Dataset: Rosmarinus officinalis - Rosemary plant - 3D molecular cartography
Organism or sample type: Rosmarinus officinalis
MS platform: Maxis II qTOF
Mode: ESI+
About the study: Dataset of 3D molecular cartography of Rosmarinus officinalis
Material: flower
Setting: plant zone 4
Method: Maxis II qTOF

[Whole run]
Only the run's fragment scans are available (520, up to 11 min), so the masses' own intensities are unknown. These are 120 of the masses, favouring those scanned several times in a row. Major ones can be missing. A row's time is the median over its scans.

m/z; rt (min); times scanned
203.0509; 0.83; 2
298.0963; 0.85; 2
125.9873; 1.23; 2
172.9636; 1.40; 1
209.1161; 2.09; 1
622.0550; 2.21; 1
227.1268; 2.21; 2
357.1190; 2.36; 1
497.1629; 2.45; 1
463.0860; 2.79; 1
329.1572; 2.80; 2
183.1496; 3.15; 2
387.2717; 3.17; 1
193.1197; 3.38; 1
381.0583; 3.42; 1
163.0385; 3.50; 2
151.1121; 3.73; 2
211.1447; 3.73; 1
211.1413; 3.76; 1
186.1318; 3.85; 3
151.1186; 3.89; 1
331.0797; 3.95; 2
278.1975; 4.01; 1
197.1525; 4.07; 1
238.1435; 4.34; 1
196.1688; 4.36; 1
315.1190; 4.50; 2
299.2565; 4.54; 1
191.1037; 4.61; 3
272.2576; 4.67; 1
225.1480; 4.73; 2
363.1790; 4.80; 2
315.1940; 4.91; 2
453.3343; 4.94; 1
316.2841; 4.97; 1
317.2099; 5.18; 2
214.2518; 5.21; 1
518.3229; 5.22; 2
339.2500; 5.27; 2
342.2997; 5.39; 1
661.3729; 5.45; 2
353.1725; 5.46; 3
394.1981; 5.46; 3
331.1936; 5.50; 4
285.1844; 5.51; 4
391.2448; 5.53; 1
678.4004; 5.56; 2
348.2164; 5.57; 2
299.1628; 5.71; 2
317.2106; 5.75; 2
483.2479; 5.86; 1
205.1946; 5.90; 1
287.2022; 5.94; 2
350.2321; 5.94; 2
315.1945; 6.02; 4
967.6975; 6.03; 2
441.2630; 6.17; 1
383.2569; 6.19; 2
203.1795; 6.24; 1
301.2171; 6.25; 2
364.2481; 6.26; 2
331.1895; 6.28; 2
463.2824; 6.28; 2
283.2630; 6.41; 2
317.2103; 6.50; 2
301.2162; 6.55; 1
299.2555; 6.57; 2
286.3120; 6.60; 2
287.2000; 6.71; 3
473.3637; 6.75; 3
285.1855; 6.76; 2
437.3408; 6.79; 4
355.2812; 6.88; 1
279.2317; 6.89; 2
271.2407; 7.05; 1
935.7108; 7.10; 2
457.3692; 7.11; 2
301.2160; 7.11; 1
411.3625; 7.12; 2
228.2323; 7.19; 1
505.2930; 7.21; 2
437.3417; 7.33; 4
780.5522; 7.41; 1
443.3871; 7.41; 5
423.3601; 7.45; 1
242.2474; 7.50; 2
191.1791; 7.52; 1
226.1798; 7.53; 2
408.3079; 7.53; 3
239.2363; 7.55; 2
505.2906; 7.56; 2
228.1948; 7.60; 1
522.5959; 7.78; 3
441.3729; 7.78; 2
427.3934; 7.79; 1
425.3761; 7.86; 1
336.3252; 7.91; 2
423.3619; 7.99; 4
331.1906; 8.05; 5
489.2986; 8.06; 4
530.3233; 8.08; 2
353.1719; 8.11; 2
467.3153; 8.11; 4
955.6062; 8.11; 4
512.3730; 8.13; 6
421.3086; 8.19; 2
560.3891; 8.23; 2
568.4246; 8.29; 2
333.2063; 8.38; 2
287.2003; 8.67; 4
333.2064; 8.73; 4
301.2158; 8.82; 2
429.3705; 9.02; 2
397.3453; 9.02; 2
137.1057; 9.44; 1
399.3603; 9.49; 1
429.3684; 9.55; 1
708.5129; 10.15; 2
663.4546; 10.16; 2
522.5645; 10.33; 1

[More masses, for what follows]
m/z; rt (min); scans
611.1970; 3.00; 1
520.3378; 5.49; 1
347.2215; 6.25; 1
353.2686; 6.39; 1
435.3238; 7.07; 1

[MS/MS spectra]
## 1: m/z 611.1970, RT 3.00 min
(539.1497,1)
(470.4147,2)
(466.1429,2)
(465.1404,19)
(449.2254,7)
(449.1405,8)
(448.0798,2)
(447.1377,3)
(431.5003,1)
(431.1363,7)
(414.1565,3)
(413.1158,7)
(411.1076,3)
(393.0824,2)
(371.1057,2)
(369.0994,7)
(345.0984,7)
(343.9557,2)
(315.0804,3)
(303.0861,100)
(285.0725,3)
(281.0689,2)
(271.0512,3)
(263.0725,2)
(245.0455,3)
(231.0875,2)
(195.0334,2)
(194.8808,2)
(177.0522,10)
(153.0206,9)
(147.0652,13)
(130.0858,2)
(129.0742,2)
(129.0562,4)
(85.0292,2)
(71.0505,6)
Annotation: Formula C28H34O15, ion [M+H]+. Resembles Hesperidin (COc1ccc(C2CC(=O)c3c(O)cc(OC4OC(COC5OC(C)C(O)C(O)C5O)C(O)C(O)C4O)cc3O2)cc1O) but not peak for peak; possibly an isomer. The isomer Neohesperidin (COc1ccc(C2CC(=O)c3c(O)cc(OC4OC(CO)C(O)C(O)C4OC4OC(C)C(O)C(O)C4O)cc3O2)cc1O) fits about as well. Class: Phenylpropanoids and polyketides > Flavonoids.
Assigned peaks: m/z 85.0292 C4H5O2+ | m/z 147.0652 C6H11O4+ | m/z 303.0861 C16H15O6+ | m/z 345.0984 C18H17O7+ | m/z 449.1405 C22H25O10+ (C6H10O5 lost) | m/z 465.1404 C22H25O11+ (C6H10O4 lost)

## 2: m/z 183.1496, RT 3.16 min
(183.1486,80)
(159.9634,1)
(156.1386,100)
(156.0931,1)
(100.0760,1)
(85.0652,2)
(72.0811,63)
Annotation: Ion C10H19N2O+, likely [M+H]+ of C10H18N2O; structure open. Estimated probability 0.99.
Assigned peaks: m/z 72.0811 C4H10N+ (C6H9NO lost) | m/z 156.1386 C9H18NO+ (HCN lost) | m/z 183.1486 C10H19N2O+ precursor

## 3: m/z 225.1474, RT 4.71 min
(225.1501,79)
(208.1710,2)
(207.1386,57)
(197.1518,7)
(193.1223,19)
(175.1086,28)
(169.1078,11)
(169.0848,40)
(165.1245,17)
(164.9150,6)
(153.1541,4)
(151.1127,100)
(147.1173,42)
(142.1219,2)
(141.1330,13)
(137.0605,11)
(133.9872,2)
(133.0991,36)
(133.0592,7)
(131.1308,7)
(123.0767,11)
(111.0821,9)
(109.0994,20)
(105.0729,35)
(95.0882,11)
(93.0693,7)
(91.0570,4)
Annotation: Ion C13H21O3+, likely [M+H]+ of C13H20O3; structure open. Estimated probability 0.94.
Structure candidates for C13H20O3 [M+H]+, most likely first: Methyl jasmonate, CCC=CCC1C(=O)CCC1CC(=O)OC (0.07) | methyl 2-(3-oxo-2-pent-3-enylcyclopentyl)acetate, CC=CCCC1C(=O)CCC1CC(=O)OC (0.04) | something else (0.89)
Assigned peaks: m/z 93.0693 C7H9+ (C6H12O3 lost) | m/z 137.0605 C8H9O2+ (C5H12O lost) | m/z 147.1173 C11H15+ (C2H6O3 lost) | m/z 151.1127 C10H15O+ (C3H6O2 lost) | m/z 169.0848 C9H13O3+ (C4H8 lost) | m/z 193.1223 C12H17O2+ (CH4O lost) | m/z 197.1518 C12H21O2+ (CO lost) | m/z 207.1386 C13H19O2+ (H2O lost) | m/z 225.1501 C13H21O3+ precursor

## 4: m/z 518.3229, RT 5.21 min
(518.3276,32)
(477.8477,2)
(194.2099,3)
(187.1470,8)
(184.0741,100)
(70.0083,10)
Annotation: Likely the lipid LPC 18:3 (C26H48NO7P, [M+H]+). Estimated probability 0.75.
Assigned peaks: m/z 187.1470 C14H19+ | m/z 518.3276 C26H49NO7P+ precursor

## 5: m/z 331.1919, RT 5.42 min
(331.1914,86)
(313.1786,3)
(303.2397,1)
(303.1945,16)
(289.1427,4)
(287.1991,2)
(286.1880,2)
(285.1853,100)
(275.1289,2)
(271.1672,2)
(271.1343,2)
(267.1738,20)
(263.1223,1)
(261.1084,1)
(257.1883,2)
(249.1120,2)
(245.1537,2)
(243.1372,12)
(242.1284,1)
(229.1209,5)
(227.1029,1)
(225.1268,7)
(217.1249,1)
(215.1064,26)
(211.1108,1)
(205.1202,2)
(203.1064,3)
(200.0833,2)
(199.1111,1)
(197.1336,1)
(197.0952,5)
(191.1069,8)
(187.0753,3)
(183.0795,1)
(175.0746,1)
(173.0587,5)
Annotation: Level 2: carnosol | C20H26O4 | [M+H]+ | C1CCC(C)(C)C2CC3OC(=O)C12c1c3cc(C(C)C)c(O)c1O.
Assigned peaks: m/z 173.0587 C11H9O2+ (C9H18O2 lost) | m/z 175.0746 C11H11O2+ (C9H16O2 lost) | m/z 183.0795 C13H11O+ (C7H16O3 lost) | m/z 187.0753 C12H11O2+ (C8H16O2 lost) | m/z 191.1069 C12H15O2+ (C8H12O2 lost) | m/z 197.0952 C14H13O+ (C6H14O3 lost) | m/z 197.1336 C15H17+ (C5H10O4 lost) | m/z 199.1111 C14H15O+ (C6H12O3 lost) | m/z 203.1064 C13H15O2+ (C7H12O2 lost) | m/z 205.1202 C13H17O2+ (C7H10O2 lost) | m/z 211.1108 C15H15O+ (C5H12O3 lost) | m/z 215.1064 C14H15O2+ (C6H12O2 lost) | m/z 225.1268 C16H17O+ (C4H10O3 lost) | m/z 229.1209 C15H17O2+ (C5H10O2 lost) | m/z 243.1372 C16H19O2+ (C4H8O2 lost) | m/z 245.1537 C16H21O2+ (C4H6O2 lost) | m/z 249.1120 C14H17O4+ (C6H10 lost) | m/z 257.1883 C18H25O+ (C2H2O3 lost) | m/z 267.1738 C19H23O+ (CH2O2 + H2O lost) | m/z 271.1343 C17H19O3+ (C3H8O lost) | m/z 271.1672 C18H23O2+ (C2H4O2 lost) | m/z 275.1289 C16H19O4+ (C4H8 lost) | m/z 285.1853 C19H25O2+ (CH2O2 lost) | m/z 287.1991 C19H27O2+ (CO2 lost) | m/z 289.1427 C17H21O4+ (C3H6 lost) | m/z 303.1945 C19H27O3+ (CO lost) | m/z 313.1786 C20H25O3+ (H2O lost) | m/z 331.1914 C20H27O4+ precursor

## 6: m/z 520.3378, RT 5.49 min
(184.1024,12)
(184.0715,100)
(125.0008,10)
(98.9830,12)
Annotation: Likely the lipid LPC 18:2 (C26H50NO7P, [M+H]+). Estimated probability 0.81.
Assigned peaks: m/z 98.9830 H4O4P+ | m/z 125.0008 C2H6O4P+ | m/z 184.0715 C5H15NO4P+

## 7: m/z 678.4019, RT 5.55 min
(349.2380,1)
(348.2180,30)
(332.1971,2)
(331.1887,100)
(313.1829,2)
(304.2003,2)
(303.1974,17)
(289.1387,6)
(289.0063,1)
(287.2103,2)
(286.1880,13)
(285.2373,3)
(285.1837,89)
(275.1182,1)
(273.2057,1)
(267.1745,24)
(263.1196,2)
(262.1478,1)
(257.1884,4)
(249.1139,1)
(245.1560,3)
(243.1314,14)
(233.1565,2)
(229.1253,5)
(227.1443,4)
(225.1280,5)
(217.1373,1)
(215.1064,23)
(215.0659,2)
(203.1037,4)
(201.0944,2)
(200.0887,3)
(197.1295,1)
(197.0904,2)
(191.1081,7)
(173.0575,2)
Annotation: [2M+NH4]+ of C20H26O4; a weak lead is Carnosol, CC(C)c1cc2c(c(O)c1O)C13CCCC(C)(C)C1CC2OC3=O or something close to it. Another ion of the same compound would help confirm this. Estimated probability 0.55.
Assigned peaks: m/z 215.1064 C14H15O2+ | m/z 225.1280 C16H17O+ | m/z 227.1443 C16H19O+ | m/z 267.1745 C19H23O+ | m/z 285.1837 C19H25O2+ | m/z 331.1887 C20H27O4+ | m/z 348.2180 C20H30NO4+

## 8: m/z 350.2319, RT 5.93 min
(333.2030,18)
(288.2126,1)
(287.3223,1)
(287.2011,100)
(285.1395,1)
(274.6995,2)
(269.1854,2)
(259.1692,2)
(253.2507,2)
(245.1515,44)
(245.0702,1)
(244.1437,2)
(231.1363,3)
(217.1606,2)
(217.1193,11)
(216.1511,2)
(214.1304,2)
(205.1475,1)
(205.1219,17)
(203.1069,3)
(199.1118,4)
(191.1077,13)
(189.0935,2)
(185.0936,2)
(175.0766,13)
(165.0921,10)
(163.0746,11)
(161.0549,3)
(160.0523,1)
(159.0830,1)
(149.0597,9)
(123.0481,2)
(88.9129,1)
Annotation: [M+NH4]+ of C20H28O4, probably Carnosic acid, CC(C)c1cc2c(c(O)c1O)C1(C(=O)O)CCCC(C)(C)C1CC2. Estimated probability 0.72. Likely class: Prenol lipids.
Structure candidates for C20H28O4 [M+NH4]+, most likely first: Carnosic acid, CC(C)c1cc2c(c(O)c1O)C1(C(=O)O)CCCC(C)(C)C1CC2 (0.72) | CC(C)c1cc(O)c2c(c1O)CCC1C(C)(C)CCCC21C(=O)O (0.07) | CC(C)c1cc2c(c(O)c1O)C1(OC=O)CCCC(C)(C)C1CC2 (0.05) | something else (0.16)
Assigned peaks: m/z 149.0597 C9H9O2+ | m/z 163.0746 C10H11O2+ (C10H21NO2 lost) | m/z 165.0921 C10H13O2+ (C10H19NO2 lost) | m/z 191.1077 C12H15O2+ (C8H17NO2 lost) | m/z 205.1219 C13H17O2+ (C7H15NO2 lost) | m/z 245.1515 C16H21O2+ (C4H11NO2 lost) | m/z 287.2011 C19H27O2+ (piece *C12CCCC(C)(C)C1CCc1cc(C(C)C)c(O)c(O)c12) | m/z 333.2030 C20H29O4+ (NH3 lost)

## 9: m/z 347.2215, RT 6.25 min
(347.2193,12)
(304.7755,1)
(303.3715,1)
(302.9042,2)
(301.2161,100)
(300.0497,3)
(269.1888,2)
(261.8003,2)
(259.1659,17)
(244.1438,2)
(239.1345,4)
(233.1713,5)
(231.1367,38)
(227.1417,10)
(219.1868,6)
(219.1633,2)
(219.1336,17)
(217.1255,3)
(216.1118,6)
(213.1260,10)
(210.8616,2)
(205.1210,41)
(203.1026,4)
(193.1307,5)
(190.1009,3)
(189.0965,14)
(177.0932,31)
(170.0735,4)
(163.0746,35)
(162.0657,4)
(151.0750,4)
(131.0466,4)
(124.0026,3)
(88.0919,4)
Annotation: [M+H]+ of C21H30O4; a weak lead is COc1c(C(C)C)cc2c(c1O)C1(C(=O)O)CCCC(C)(C)C1CC2 or something close to it. Estimated probability 0.69. Likely class: Prenol lipids.
Structure candidates for C21H30O4 [M+H]+, most likely first: COc1c(C(C)C)cc2c(c1O)C1(C(=O)O)CCCC(C)(C)C1CC2 (0.20) | COc1c(O)c(C(C)C)cc2c1C1(C(=O)O)CCCC(C)(C)C1CC2 (0.15) | COC(=O)C12CCCC(C)(C)C1CCc1cc(C(C)C)c(O)c(O)c12 (0.13) | 12-Hydroxy-11-methoxy-8,11,13-abietatrien-20-oic acid, CCCc1cc2c(c(OC)c1O)C1(C(=O)O)CCCC(C)(C)C1CC2 (0.09) | CC(C)c1cc2c(c(O)c1O)C1(C(=O)O)CCCC(C)(C)C1(C)CC2 (0.04) | something else (0.39)
Assigned peaks: m/z 163.0746 C10H11O2+ (C11H20O2 lost) | m/z 205.1210 C13H17O2+ (C8H14O2 lost) | m/z 213.1260 C15H17O+ (C6H14O3 lost) | m/z 227.1417 C16H19O+ (C5H12O3 lost) | m/z 231.1367 C15H19O2+ (C6H12O2 lost) | m/z 301.2161 C20H29O2+ (CH2O2 lost) | m/z 347.2193 C21H31O4+ precursor

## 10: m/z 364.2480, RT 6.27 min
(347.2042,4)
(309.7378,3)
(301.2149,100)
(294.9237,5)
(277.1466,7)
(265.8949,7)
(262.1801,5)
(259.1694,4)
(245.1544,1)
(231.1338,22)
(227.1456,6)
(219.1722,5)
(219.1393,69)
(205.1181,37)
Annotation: Appears at about the same time as scan 9, and together they fit one molecule, C21H30O4, as [M+H]+ there and [M+NH4]+ here. The ion is then C21H34NO4+.
Structure candidates for C21H30O4 [M+NH4]+, most likely first: COC(=O)C12CCCC(C)(C)C1CCc1cc(C(C)C)c(O)c(O)c12 (0.23) | COc1c(C(C)C)cc2c(c1O)C1(C(=O)O)CCCC(C)(C)C1CC2 (0.16) | COc1c(O)c(C(C)C)cc2c1C1(C(=O)O)CCCC(C)(C)C1CC2 (0.13) | 12-Hydroxy-11-methoxy-8,11,13-abietatrien-20-oic acid, CCCc1cc2c(c(OC)c1O)C1(C(=O)O)CCCC(C)(C)C1CC2 (0.10) | CC(C)c1cc2c(c(O)c1O)C1(C(=O)O)CCCC(C)(C)C1(C)CC2 (0.08) | something else (0.30)
Assigned peaks: m/z 219.1393 C14H19O2+ (C7H15NO2 lost) | m/z 219.1722 C15H23O+ (C6H11NO3 lost) | m/z 262.1801 C16H24NO2+ (C5H10O2 lost) | m/z 301.2149 C20H29O2+ (CH5NO2 lost)

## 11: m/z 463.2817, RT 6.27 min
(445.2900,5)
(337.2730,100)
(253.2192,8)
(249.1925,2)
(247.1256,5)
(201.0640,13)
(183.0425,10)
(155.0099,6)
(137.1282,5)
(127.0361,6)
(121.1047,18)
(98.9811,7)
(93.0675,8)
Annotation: [M+H]+ of C23H43O7P; a weak lead is CCCCCC=CCC=CCCCCCCCC(=O)OCC(O)COP(=O)(O)OCC or something close to it. Estimated probability 0.64.
Assigned peaks: m/z 155.0099 C3H8O5P+ | m/z 337.2730 C21H37O3+ (C2H7O4P lost)

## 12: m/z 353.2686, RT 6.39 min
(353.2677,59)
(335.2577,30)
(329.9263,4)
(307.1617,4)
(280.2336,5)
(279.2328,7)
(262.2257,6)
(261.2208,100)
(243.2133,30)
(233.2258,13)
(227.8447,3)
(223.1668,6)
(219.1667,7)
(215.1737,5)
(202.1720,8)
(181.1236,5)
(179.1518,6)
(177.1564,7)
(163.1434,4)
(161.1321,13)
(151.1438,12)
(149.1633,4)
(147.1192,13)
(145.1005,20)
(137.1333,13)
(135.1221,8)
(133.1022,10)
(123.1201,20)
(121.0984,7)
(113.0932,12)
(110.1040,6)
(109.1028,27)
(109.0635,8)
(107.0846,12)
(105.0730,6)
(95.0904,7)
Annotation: Tentatively the lipid MG 18:3 (C21H36O4, [M+H]+). Estimated probability 0.56.
Assigned peaks: m/z 107.0846 C8H11+ | m/z 109.0635 C7H9O+ | m/z 133.1022 C10H13+ | m/z 137.1333 C10H17+ | m/z 145.1005 C11H13+ | m/z 161.1321 C12H17+ (C9H20O4 lost) | m/z 223.1668 C14H23O2+ (C7H14O2 lost) | m/z 233.2258 C17H29+ (C4H8O4 lost) | m/z 261.2208 C18H29O+ (C3H8O3 lost) | m/z 279.2328 C18H31O2+ (C3H6O2 lost) | m/z 335.2577 C21H35O3+ (H2O lost) | m/z 353.2677 C21H37O4+ precursor

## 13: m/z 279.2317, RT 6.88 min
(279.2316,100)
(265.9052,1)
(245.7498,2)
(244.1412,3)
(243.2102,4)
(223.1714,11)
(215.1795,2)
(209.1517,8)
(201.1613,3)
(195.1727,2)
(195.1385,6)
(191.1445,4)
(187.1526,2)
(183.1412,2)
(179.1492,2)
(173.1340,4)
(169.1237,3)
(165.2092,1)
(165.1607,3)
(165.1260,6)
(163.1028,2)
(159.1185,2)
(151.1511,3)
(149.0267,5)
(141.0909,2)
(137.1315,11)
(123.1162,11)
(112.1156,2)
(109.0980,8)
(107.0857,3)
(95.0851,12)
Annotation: Ion C18H31O2+, likely [M+H]+ of C18H30O2; structure open. Estimated probability 0.76.
Assigned peaks: m/z 95.0851 C7H11+ (C11H20O2 lost) | m/z 107.0857 C8H11+ (C10H20O2 lost) | m/z 123.1162 C9H15+ (C9H16O2 lost) | m/z 137.1315 C10H17+ (C8H14O2 lost) | m/z 141.0909 C8H13O2+ (C10H18 lost) | m/z 165.1260 C11H17O+ (C7H14O lost) | m/z 195.1385 C12H19O2+ (C6H12 lost) | m/z 195.1727 C13H23O+ (C5H8O lost) | m/z 209.1517 C13H21O2+ (C5H10 lost) | m/z 215.1795 C16H23+ | m/z 243.2102 C18H27+ (2 H2O lost) | m/z 279.2316 C18H31O2+ precursor

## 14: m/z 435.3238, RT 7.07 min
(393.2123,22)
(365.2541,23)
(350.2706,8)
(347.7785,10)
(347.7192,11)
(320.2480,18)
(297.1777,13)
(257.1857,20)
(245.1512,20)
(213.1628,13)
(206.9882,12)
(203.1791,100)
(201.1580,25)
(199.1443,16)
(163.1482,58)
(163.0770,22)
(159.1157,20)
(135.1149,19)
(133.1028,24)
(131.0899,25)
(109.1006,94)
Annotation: [M+Na]+ of C28H44O2; best candidate, uncertain: 1alpha-hydroxyvitamin D2, C=C1C(=CC=C2CCCC3(C)C2CCC3C(C)C=CC(C)C(C)C)CC(O)CC1O. Estimated probability 0.53. Likely class: Steroids and steroid derivatives.
Structure candidates for C28H44O2 [M+Na]+, most likely first: 1alpha-hydroxyvitamin D2, C=C1C(=CC=C2CCCC3(C)C2CCC3C(C)C=CC(C)C(C)C)CC(O)CC1O (0.53) | something else (0.47)
Assigned peaks: m/z 109.1006 C8H13+ | m/z 159.1157 C12H15+ | m/z 163.1482 C12H19+ | m/z 203.1791 C15H23+ | m/z 257.1857 C16H26NaO+ (C12H18O lost)

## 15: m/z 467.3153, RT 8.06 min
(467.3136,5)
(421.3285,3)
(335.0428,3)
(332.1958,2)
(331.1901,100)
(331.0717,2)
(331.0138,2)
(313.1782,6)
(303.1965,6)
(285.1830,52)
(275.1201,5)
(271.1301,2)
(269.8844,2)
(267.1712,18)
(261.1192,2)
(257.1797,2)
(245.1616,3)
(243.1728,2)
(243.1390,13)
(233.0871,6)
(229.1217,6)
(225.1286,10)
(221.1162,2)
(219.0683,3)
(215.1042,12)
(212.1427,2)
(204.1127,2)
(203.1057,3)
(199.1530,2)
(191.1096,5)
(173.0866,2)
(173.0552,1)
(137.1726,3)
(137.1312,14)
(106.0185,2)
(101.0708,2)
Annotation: Ion C30H43O4+, likely [M+H]+ of C30H42O4; structure open. Estimated probability 0.82.
Assigned peaks: m/z 137.1312 C10H17+ | m/z 215.1042 C14H15O2+ | m/z 225.1286 C16H17O+ | m/z 229.1217 C15H17O2+ | m/z 243.1390 C16H19O2+ | m/z 285.1830 C19H25O2+ (C11H18O2 lost) | m/z 303.1965 C19H27O3+ (C11H16O lost) | m/z 313.1782 C20H25O3+ (C10H18O lost) | m/z 331.1901 C20H27O4+ (C10H16 lost) | m/z 467.3136 C30H43O4+ precursor

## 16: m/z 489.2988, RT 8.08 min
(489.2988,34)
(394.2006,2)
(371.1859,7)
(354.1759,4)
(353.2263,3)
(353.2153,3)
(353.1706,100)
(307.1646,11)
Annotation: Appears at about the same time as scan 15, and together they fit one molecule, C30H42O4, as [M+H]+ there and [M+Na]+ here. The ion is then C30H42NaO4+.
Assigned peaks: m/z 307.1646 C19H24NaO2+ (C11H18O2 lost) | m/z 489.2988 C30H42NaO4+ precursor

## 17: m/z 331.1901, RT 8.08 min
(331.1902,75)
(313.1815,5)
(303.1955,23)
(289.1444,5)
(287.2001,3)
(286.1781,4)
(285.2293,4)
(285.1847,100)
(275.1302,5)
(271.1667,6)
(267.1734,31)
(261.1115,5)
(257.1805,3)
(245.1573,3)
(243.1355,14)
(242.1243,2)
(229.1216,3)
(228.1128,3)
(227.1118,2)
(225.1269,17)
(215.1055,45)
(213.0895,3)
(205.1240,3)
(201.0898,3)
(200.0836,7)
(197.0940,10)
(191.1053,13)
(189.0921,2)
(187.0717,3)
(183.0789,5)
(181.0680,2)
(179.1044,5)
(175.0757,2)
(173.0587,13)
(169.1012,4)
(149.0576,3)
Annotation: [M+H]+ of carnosol (C20H26O4); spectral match. CC(C)c1cc2c(c(O)c1O)C13CCCC(C)(C)C1CC2OC3=O. Compound class: Lipids and lipid-like molecules > Prenol lipids.
Assigned peaks: m/z 169.1012 C13H13+ (C7H14O4 lost) | m/z 173.0587 C11H9O2+ (C9H18O2 lost) | m/z 175.0757 C11H11O2+ (C9H16O2 lost) | m/z 183.0789 C13H11O+ (C7H16O3 lost) | m/z 189.0921 C12H13O2+ (C8H14O2 lost) | m/z 191.1053 C12H15O2+ (C8H12O2 lost) | m/z 197.0940 C14H13O+ (C6H14O3 lost) | m/z 215.1055 C14H15O2+ (C6H12O2 lost) | m/z 225.1269 C16H17O+ (C4H10O3 lost) | m/z 229.1216 C15H17O2+ (C5H10O2 lost) | m/z 243.1355 C16H19O2+ (C4H8O2 lost) | m/z 261.1115 C15H17O4+ (C5H10 lost) | m/z 267.1734 C19H23O+ (CH2O2 + H2O lost) | m/z 271.1667 C18H23O2+ (C2H4O2 lost) | m/z 285.1847 C19H25O2+ (CH2O2 lost) | m/z 289.1444 C17H21O4+ (C3H6 lost) | m/z 303.1955 C19H27O3+ (CO lost) | m/z 313.1815 C20H25O3+ (H2O lost) | m/z 331.1902 C20H27O4+ precursor

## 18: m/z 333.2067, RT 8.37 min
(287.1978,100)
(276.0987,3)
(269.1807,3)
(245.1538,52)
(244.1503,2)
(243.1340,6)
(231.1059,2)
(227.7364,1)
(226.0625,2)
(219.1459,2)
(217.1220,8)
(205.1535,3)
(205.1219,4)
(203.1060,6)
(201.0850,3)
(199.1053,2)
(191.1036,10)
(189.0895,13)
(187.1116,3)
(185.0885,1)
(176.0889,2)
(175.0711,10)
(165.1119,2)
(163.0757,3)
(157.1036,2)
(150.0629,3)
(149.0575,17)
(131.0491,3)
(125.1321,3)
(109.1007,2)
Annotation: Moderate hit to Carnosic acid, CC(C)c1cc2c(c(O)c1O)C1(C(=O)O)CCCC(C)(C)C1CC2; C20H28O4 as [M+H]+. The formula is firmer than the structure. Belongs to Lipids and lipid-like molecules > Prenol lipids.
Assigned peaks: m/z 109.1007 C8H13+ | m/z 163.0757 C10H11O2+ (C10H18O2 lost) | m/z 205.1219 C13H17O2+ (C7H12O2 lost) | m/z 217.1220 C14H17O2+ (C6H12O2 lost) | m/z 245.1538 C16H21O2+ (C4H8O2 lost) | m/z 287.1978 C19H27O2+ (CH2O2 lost)

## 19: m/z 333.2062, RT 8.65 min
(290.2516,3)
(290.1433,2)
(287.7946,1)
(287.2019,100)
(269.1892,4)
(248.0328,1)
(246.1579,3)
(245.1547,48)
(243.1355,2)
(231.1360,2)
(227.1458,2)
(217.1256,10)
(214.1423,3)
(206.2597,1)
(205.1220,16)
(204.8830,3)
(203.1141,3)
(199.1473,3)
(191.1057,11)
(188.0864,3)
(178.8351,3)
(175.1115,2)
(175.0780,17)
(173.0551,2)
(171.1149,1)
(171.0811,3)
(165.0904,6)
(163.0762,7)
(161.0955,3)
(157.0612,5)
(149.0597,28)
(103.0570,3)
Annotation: [M+H]+, C20H28O4, CC(C)c1cc2c(c(O)c1O)C1(C(=O)O)CCCC(C)(C)C1CC2, Carnosic acid [level 2]. (Prenol lipids).
Assigned peaks: m/z 149.0597 C9H9O2+ (C11H20O2 lost) | m/z 163.0762 C10H11O2+ (C10H18O2 lost) | m/z 165.0904 C10H13O2+ (C10H16O2 lost) | m/z 191.1057 C12H15O2+ (C8H14O2 lost) | m/z 205.1220 C13H17O2+ (C7H12O2 lost) | m/z 231.1360 C15H19O2+ (C5H10O2 lost) | m/z 245.1547 C16H21O2+ (C4H8O2 lost) | m/z 269.1892 C19H25O+ (CH2O2 + H2O lost) | m/z 287.2019 C19H27O2+ (CH2O2 lost)

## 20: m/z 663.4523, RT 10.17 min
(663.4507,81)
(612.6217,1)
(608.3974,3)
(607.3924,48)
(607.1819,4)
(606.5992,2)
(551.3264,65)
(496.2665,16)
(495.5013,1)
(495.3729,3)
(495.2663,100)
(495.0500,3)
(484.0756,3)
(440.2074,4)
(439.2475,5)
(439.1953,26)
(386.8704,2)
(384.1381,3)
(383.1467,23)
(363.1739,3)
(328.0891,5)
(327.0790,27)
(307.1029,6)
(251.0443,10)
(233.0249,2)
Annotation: Tentative: Tris(2,4-di-tert-butylphenyl)phosphate (C42H63O4P, [M+H]+), CC(C)(C)c1ccc(OP(=O)(Oc2ccc(C(C)(C)C)cc2C(C)(C)C)Oc2ccc(C(C)(C)C)cc2C(C)(C)C)c(C(C)(C)C)c1, or a close isomer.
Assigned peaks: m/z 495.2663 C30H40O4P+ (C12H24 lost) | m/z 551.3264 C34H48O4P+ (C8H16 lost) | m/z 607.3924 C38H56O4P+ (C4H8 lost) | m/z 663.4507 C42H64O4P+ precursor

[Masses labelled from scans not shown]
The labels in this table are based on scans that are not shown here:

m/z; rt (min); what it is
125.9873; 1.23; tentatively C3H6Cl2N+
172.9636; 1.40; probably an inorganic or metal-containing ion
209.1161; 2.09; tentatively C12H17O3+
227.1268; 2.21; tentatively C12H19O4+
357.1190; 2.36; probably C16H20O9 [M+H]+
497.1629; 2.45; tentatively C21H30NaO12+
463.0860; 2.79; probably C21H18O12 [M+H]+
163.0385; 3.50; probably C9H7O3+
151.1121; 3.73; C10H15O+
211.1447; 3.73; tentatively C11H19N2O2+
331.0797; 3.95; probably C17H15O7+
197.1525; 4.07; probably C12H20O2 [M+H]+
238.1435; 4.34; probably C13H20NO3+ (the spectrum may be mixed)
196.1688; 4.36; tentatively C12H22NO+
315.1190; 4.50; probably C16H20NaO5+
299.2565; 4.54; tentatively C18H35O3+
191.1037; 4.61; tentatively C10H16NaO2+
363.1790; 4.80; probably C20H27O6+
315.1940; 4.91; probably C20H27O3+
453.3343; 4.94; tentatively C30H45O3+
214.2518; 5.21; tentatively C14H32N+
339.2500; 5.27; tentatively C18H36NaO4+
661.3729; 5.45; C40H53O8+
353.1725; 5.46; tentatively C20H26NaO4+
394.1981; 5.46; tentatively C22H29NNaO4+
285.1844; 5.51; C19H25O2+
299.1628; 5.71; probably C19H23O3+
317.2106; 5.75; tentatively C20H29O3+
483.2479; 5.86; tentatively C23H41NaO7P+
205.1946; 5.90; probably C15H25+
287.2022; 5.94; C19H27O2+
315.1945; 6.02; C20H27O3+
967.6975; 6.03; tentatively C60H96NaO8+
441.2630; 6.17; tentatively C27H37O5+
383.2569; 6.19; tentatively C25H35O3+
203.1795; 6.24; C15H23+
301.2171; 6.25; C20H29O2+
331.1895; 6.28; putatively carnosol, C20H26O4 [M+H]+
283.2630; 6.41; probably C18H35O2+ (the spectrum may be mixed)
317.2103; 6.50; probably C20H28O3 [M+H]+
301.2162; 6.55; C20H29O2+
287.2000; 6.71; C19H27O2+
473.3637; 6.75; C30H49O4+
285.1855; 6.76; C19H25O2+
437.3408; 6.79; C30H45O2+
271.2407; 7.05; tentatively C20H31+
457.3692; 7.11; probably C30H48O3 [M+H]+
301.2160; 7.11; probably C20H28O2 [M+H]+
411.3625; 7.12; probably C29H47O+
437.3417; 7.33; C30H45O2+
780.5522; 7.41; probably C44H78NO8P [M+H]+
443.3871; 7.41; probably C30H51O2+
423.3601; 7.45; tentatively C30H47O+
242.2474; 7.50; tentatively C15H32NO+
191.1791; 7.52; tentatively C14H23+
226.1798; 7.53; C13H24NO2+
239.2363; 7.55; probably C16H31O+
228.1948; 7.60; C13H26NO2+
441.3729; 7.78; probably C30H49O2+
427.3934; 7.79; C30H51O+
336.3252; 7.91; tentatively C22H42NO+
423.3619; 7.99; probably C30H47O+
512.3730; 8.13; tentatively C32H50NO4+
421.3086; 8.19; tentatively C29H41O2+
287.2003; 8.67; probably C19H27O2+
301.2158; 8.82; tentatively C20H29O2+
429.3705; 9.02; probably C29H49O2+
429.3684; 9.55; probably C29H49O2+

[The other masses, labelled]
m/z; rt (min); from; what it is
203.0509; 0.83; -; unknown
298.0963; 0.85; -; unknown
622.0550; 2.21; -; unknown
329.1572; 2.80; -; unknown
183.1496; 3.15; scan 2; probably C10H18N2O [M+H]+
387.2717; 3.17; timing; probably [2M+Na]+ of the molecule that gives 183.1496 (C10H18N2O)
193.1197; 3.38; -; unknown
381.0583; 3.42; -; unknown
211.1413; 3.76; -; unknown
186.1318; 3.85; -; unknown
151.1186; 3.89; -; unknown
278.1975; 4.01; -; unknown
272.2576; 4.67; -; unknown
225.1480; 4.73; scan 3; probably C13H20O3 [M+H]+
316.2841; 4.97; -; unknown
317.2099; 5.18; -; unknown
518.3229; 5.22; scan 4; likely LPC 18:3, C26H48NO7P [M+H]+
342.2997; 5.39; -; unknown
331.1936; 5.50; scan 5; putatively carnosol, C20H26O4 [M+H]+
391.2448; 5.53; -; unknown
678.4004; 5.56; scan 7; tentatively Carnosol or an isomer, C20H26O4 [2M+NH4]+
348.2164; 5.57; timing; probably [M+NH4]+ of the molecule that gives 678.4004 (tentatively Carnosol or an isomer)
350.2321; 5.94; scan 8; likely Carnosic acid, C20H28O4 [M+NH4]+
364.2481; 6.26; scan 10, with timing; probably [M+NH4]+ of the molecule that gives 347.2215 (C21H30O4)
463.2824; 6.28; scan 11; tentatively CCCCCC=CCC=CCCCCCCCC(=O)OCC(O)COP(=O)(O)OCC or an isomer, C23H43O7P [M+H]+
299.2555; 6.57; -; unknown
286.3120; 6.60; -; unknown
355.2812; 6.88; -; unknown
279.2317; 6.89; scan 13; probably C18H30O2 [M+H]+
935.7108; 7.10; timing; probably [2M+Na]+ of the molecule that gives 457.3692 (C30H48O3)
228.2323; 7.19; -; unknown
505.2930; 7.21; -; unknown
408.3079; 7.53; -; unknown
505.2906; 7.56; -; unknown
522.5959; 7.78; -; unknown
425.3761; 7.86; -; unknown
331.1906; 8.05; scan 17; putatively carnosol, C20H26O4 [M+H]+
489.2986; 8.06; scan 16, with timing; probably [M+Na]+ of the molecule that gives 467.3153 (C30H42O4)
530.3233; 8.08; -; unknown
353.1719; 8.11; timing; probably [M+Na]+ of the molecule that gives 331.1906 (putatively carnosol)
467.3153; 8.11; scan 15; probably C30H42O4 [M+H]+
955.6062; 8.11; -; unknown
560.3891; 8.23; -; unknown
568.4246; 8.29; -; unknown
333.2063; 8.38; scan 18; tentatively Carnosic acid or an isomer, C20H28O4 [M+H]+
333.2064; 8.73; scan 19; putatively Carnosic acid, C20H28O4 [M+H]+
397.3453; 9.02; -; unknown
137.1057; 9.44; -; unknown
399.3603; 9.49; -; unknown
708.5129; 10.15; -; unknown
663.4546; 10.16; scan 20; tentatively Tris(2,4-di-tert-butylphenyl)phosphate or an isomer, C42H63O4P [M+H]+, usually a lab contaminant
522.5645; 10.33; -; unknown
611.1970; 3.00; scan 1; tentatively Hesperidin or an isomer, C28H34O15 [M+H]+
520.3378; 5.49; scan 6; likely LPC 18:2, C26H50NO7P [M+H]+
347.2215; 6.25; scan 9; tentatively COc1c(C(C)C)cc2c(c1O)C1(C(=O)O)CCCC(C)(C)C1CC2 or an isomer, C21H30O4 [M+H]+
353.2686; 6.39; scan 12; tentatively MG 18:3, C21H36O4 [M+H]+
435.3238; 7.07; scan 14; tentatively 1alpha-hydroxyvitamin D2, C28H44O2 [M+Na]+

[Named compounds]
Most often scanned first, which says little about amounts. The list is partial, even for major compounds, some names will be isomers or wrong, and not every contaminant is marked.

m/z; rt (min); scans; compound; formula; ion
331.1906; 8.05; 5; putatively carnosol; C20H26O4; [M+H]+
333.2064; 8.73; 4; putatively Carnosic acid; C20H28O4; [M+H]+
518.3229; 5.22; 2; likely LPC 18:3; C26H48NO7P; [M+H]+
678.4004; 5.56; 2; tentatively Carnosol or an isomer; C20H26O4; [2M+NH4]+
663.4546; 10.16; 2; tentatively Tris(2,4-di-tert-butylphenyl)phosphate or an isomer, usually a lab contaminant; C42H63O4P; [M+H]+
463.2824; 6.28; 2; tentatively CCCCCC=CCC=CCCCCCCCC(=O)OCC(O)COP(=O)(O)OCC or an isomer; C23H43O7P; [M+H]+
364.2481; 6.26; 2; tentatively COc1c(C(C)C)cc2c(c1O)C1(C(=O)O)CCCC(C)(C)C1CC2 or an isomer; C21H30O4; probably [M+NH4]+
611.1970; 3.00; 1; tentatively Hesperidin or an isomer; C28H34O15; [M+H]+
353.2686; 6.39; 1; tentatively MG 18:3; C21H36O4; [M+H]+
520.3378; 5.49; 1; likely LPC 18:2; C26H50NO7P; [M+H]+
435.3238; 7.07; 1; tentatively 1alpha-hydroxyvitamin D2; C28H44O2; [M+Na]+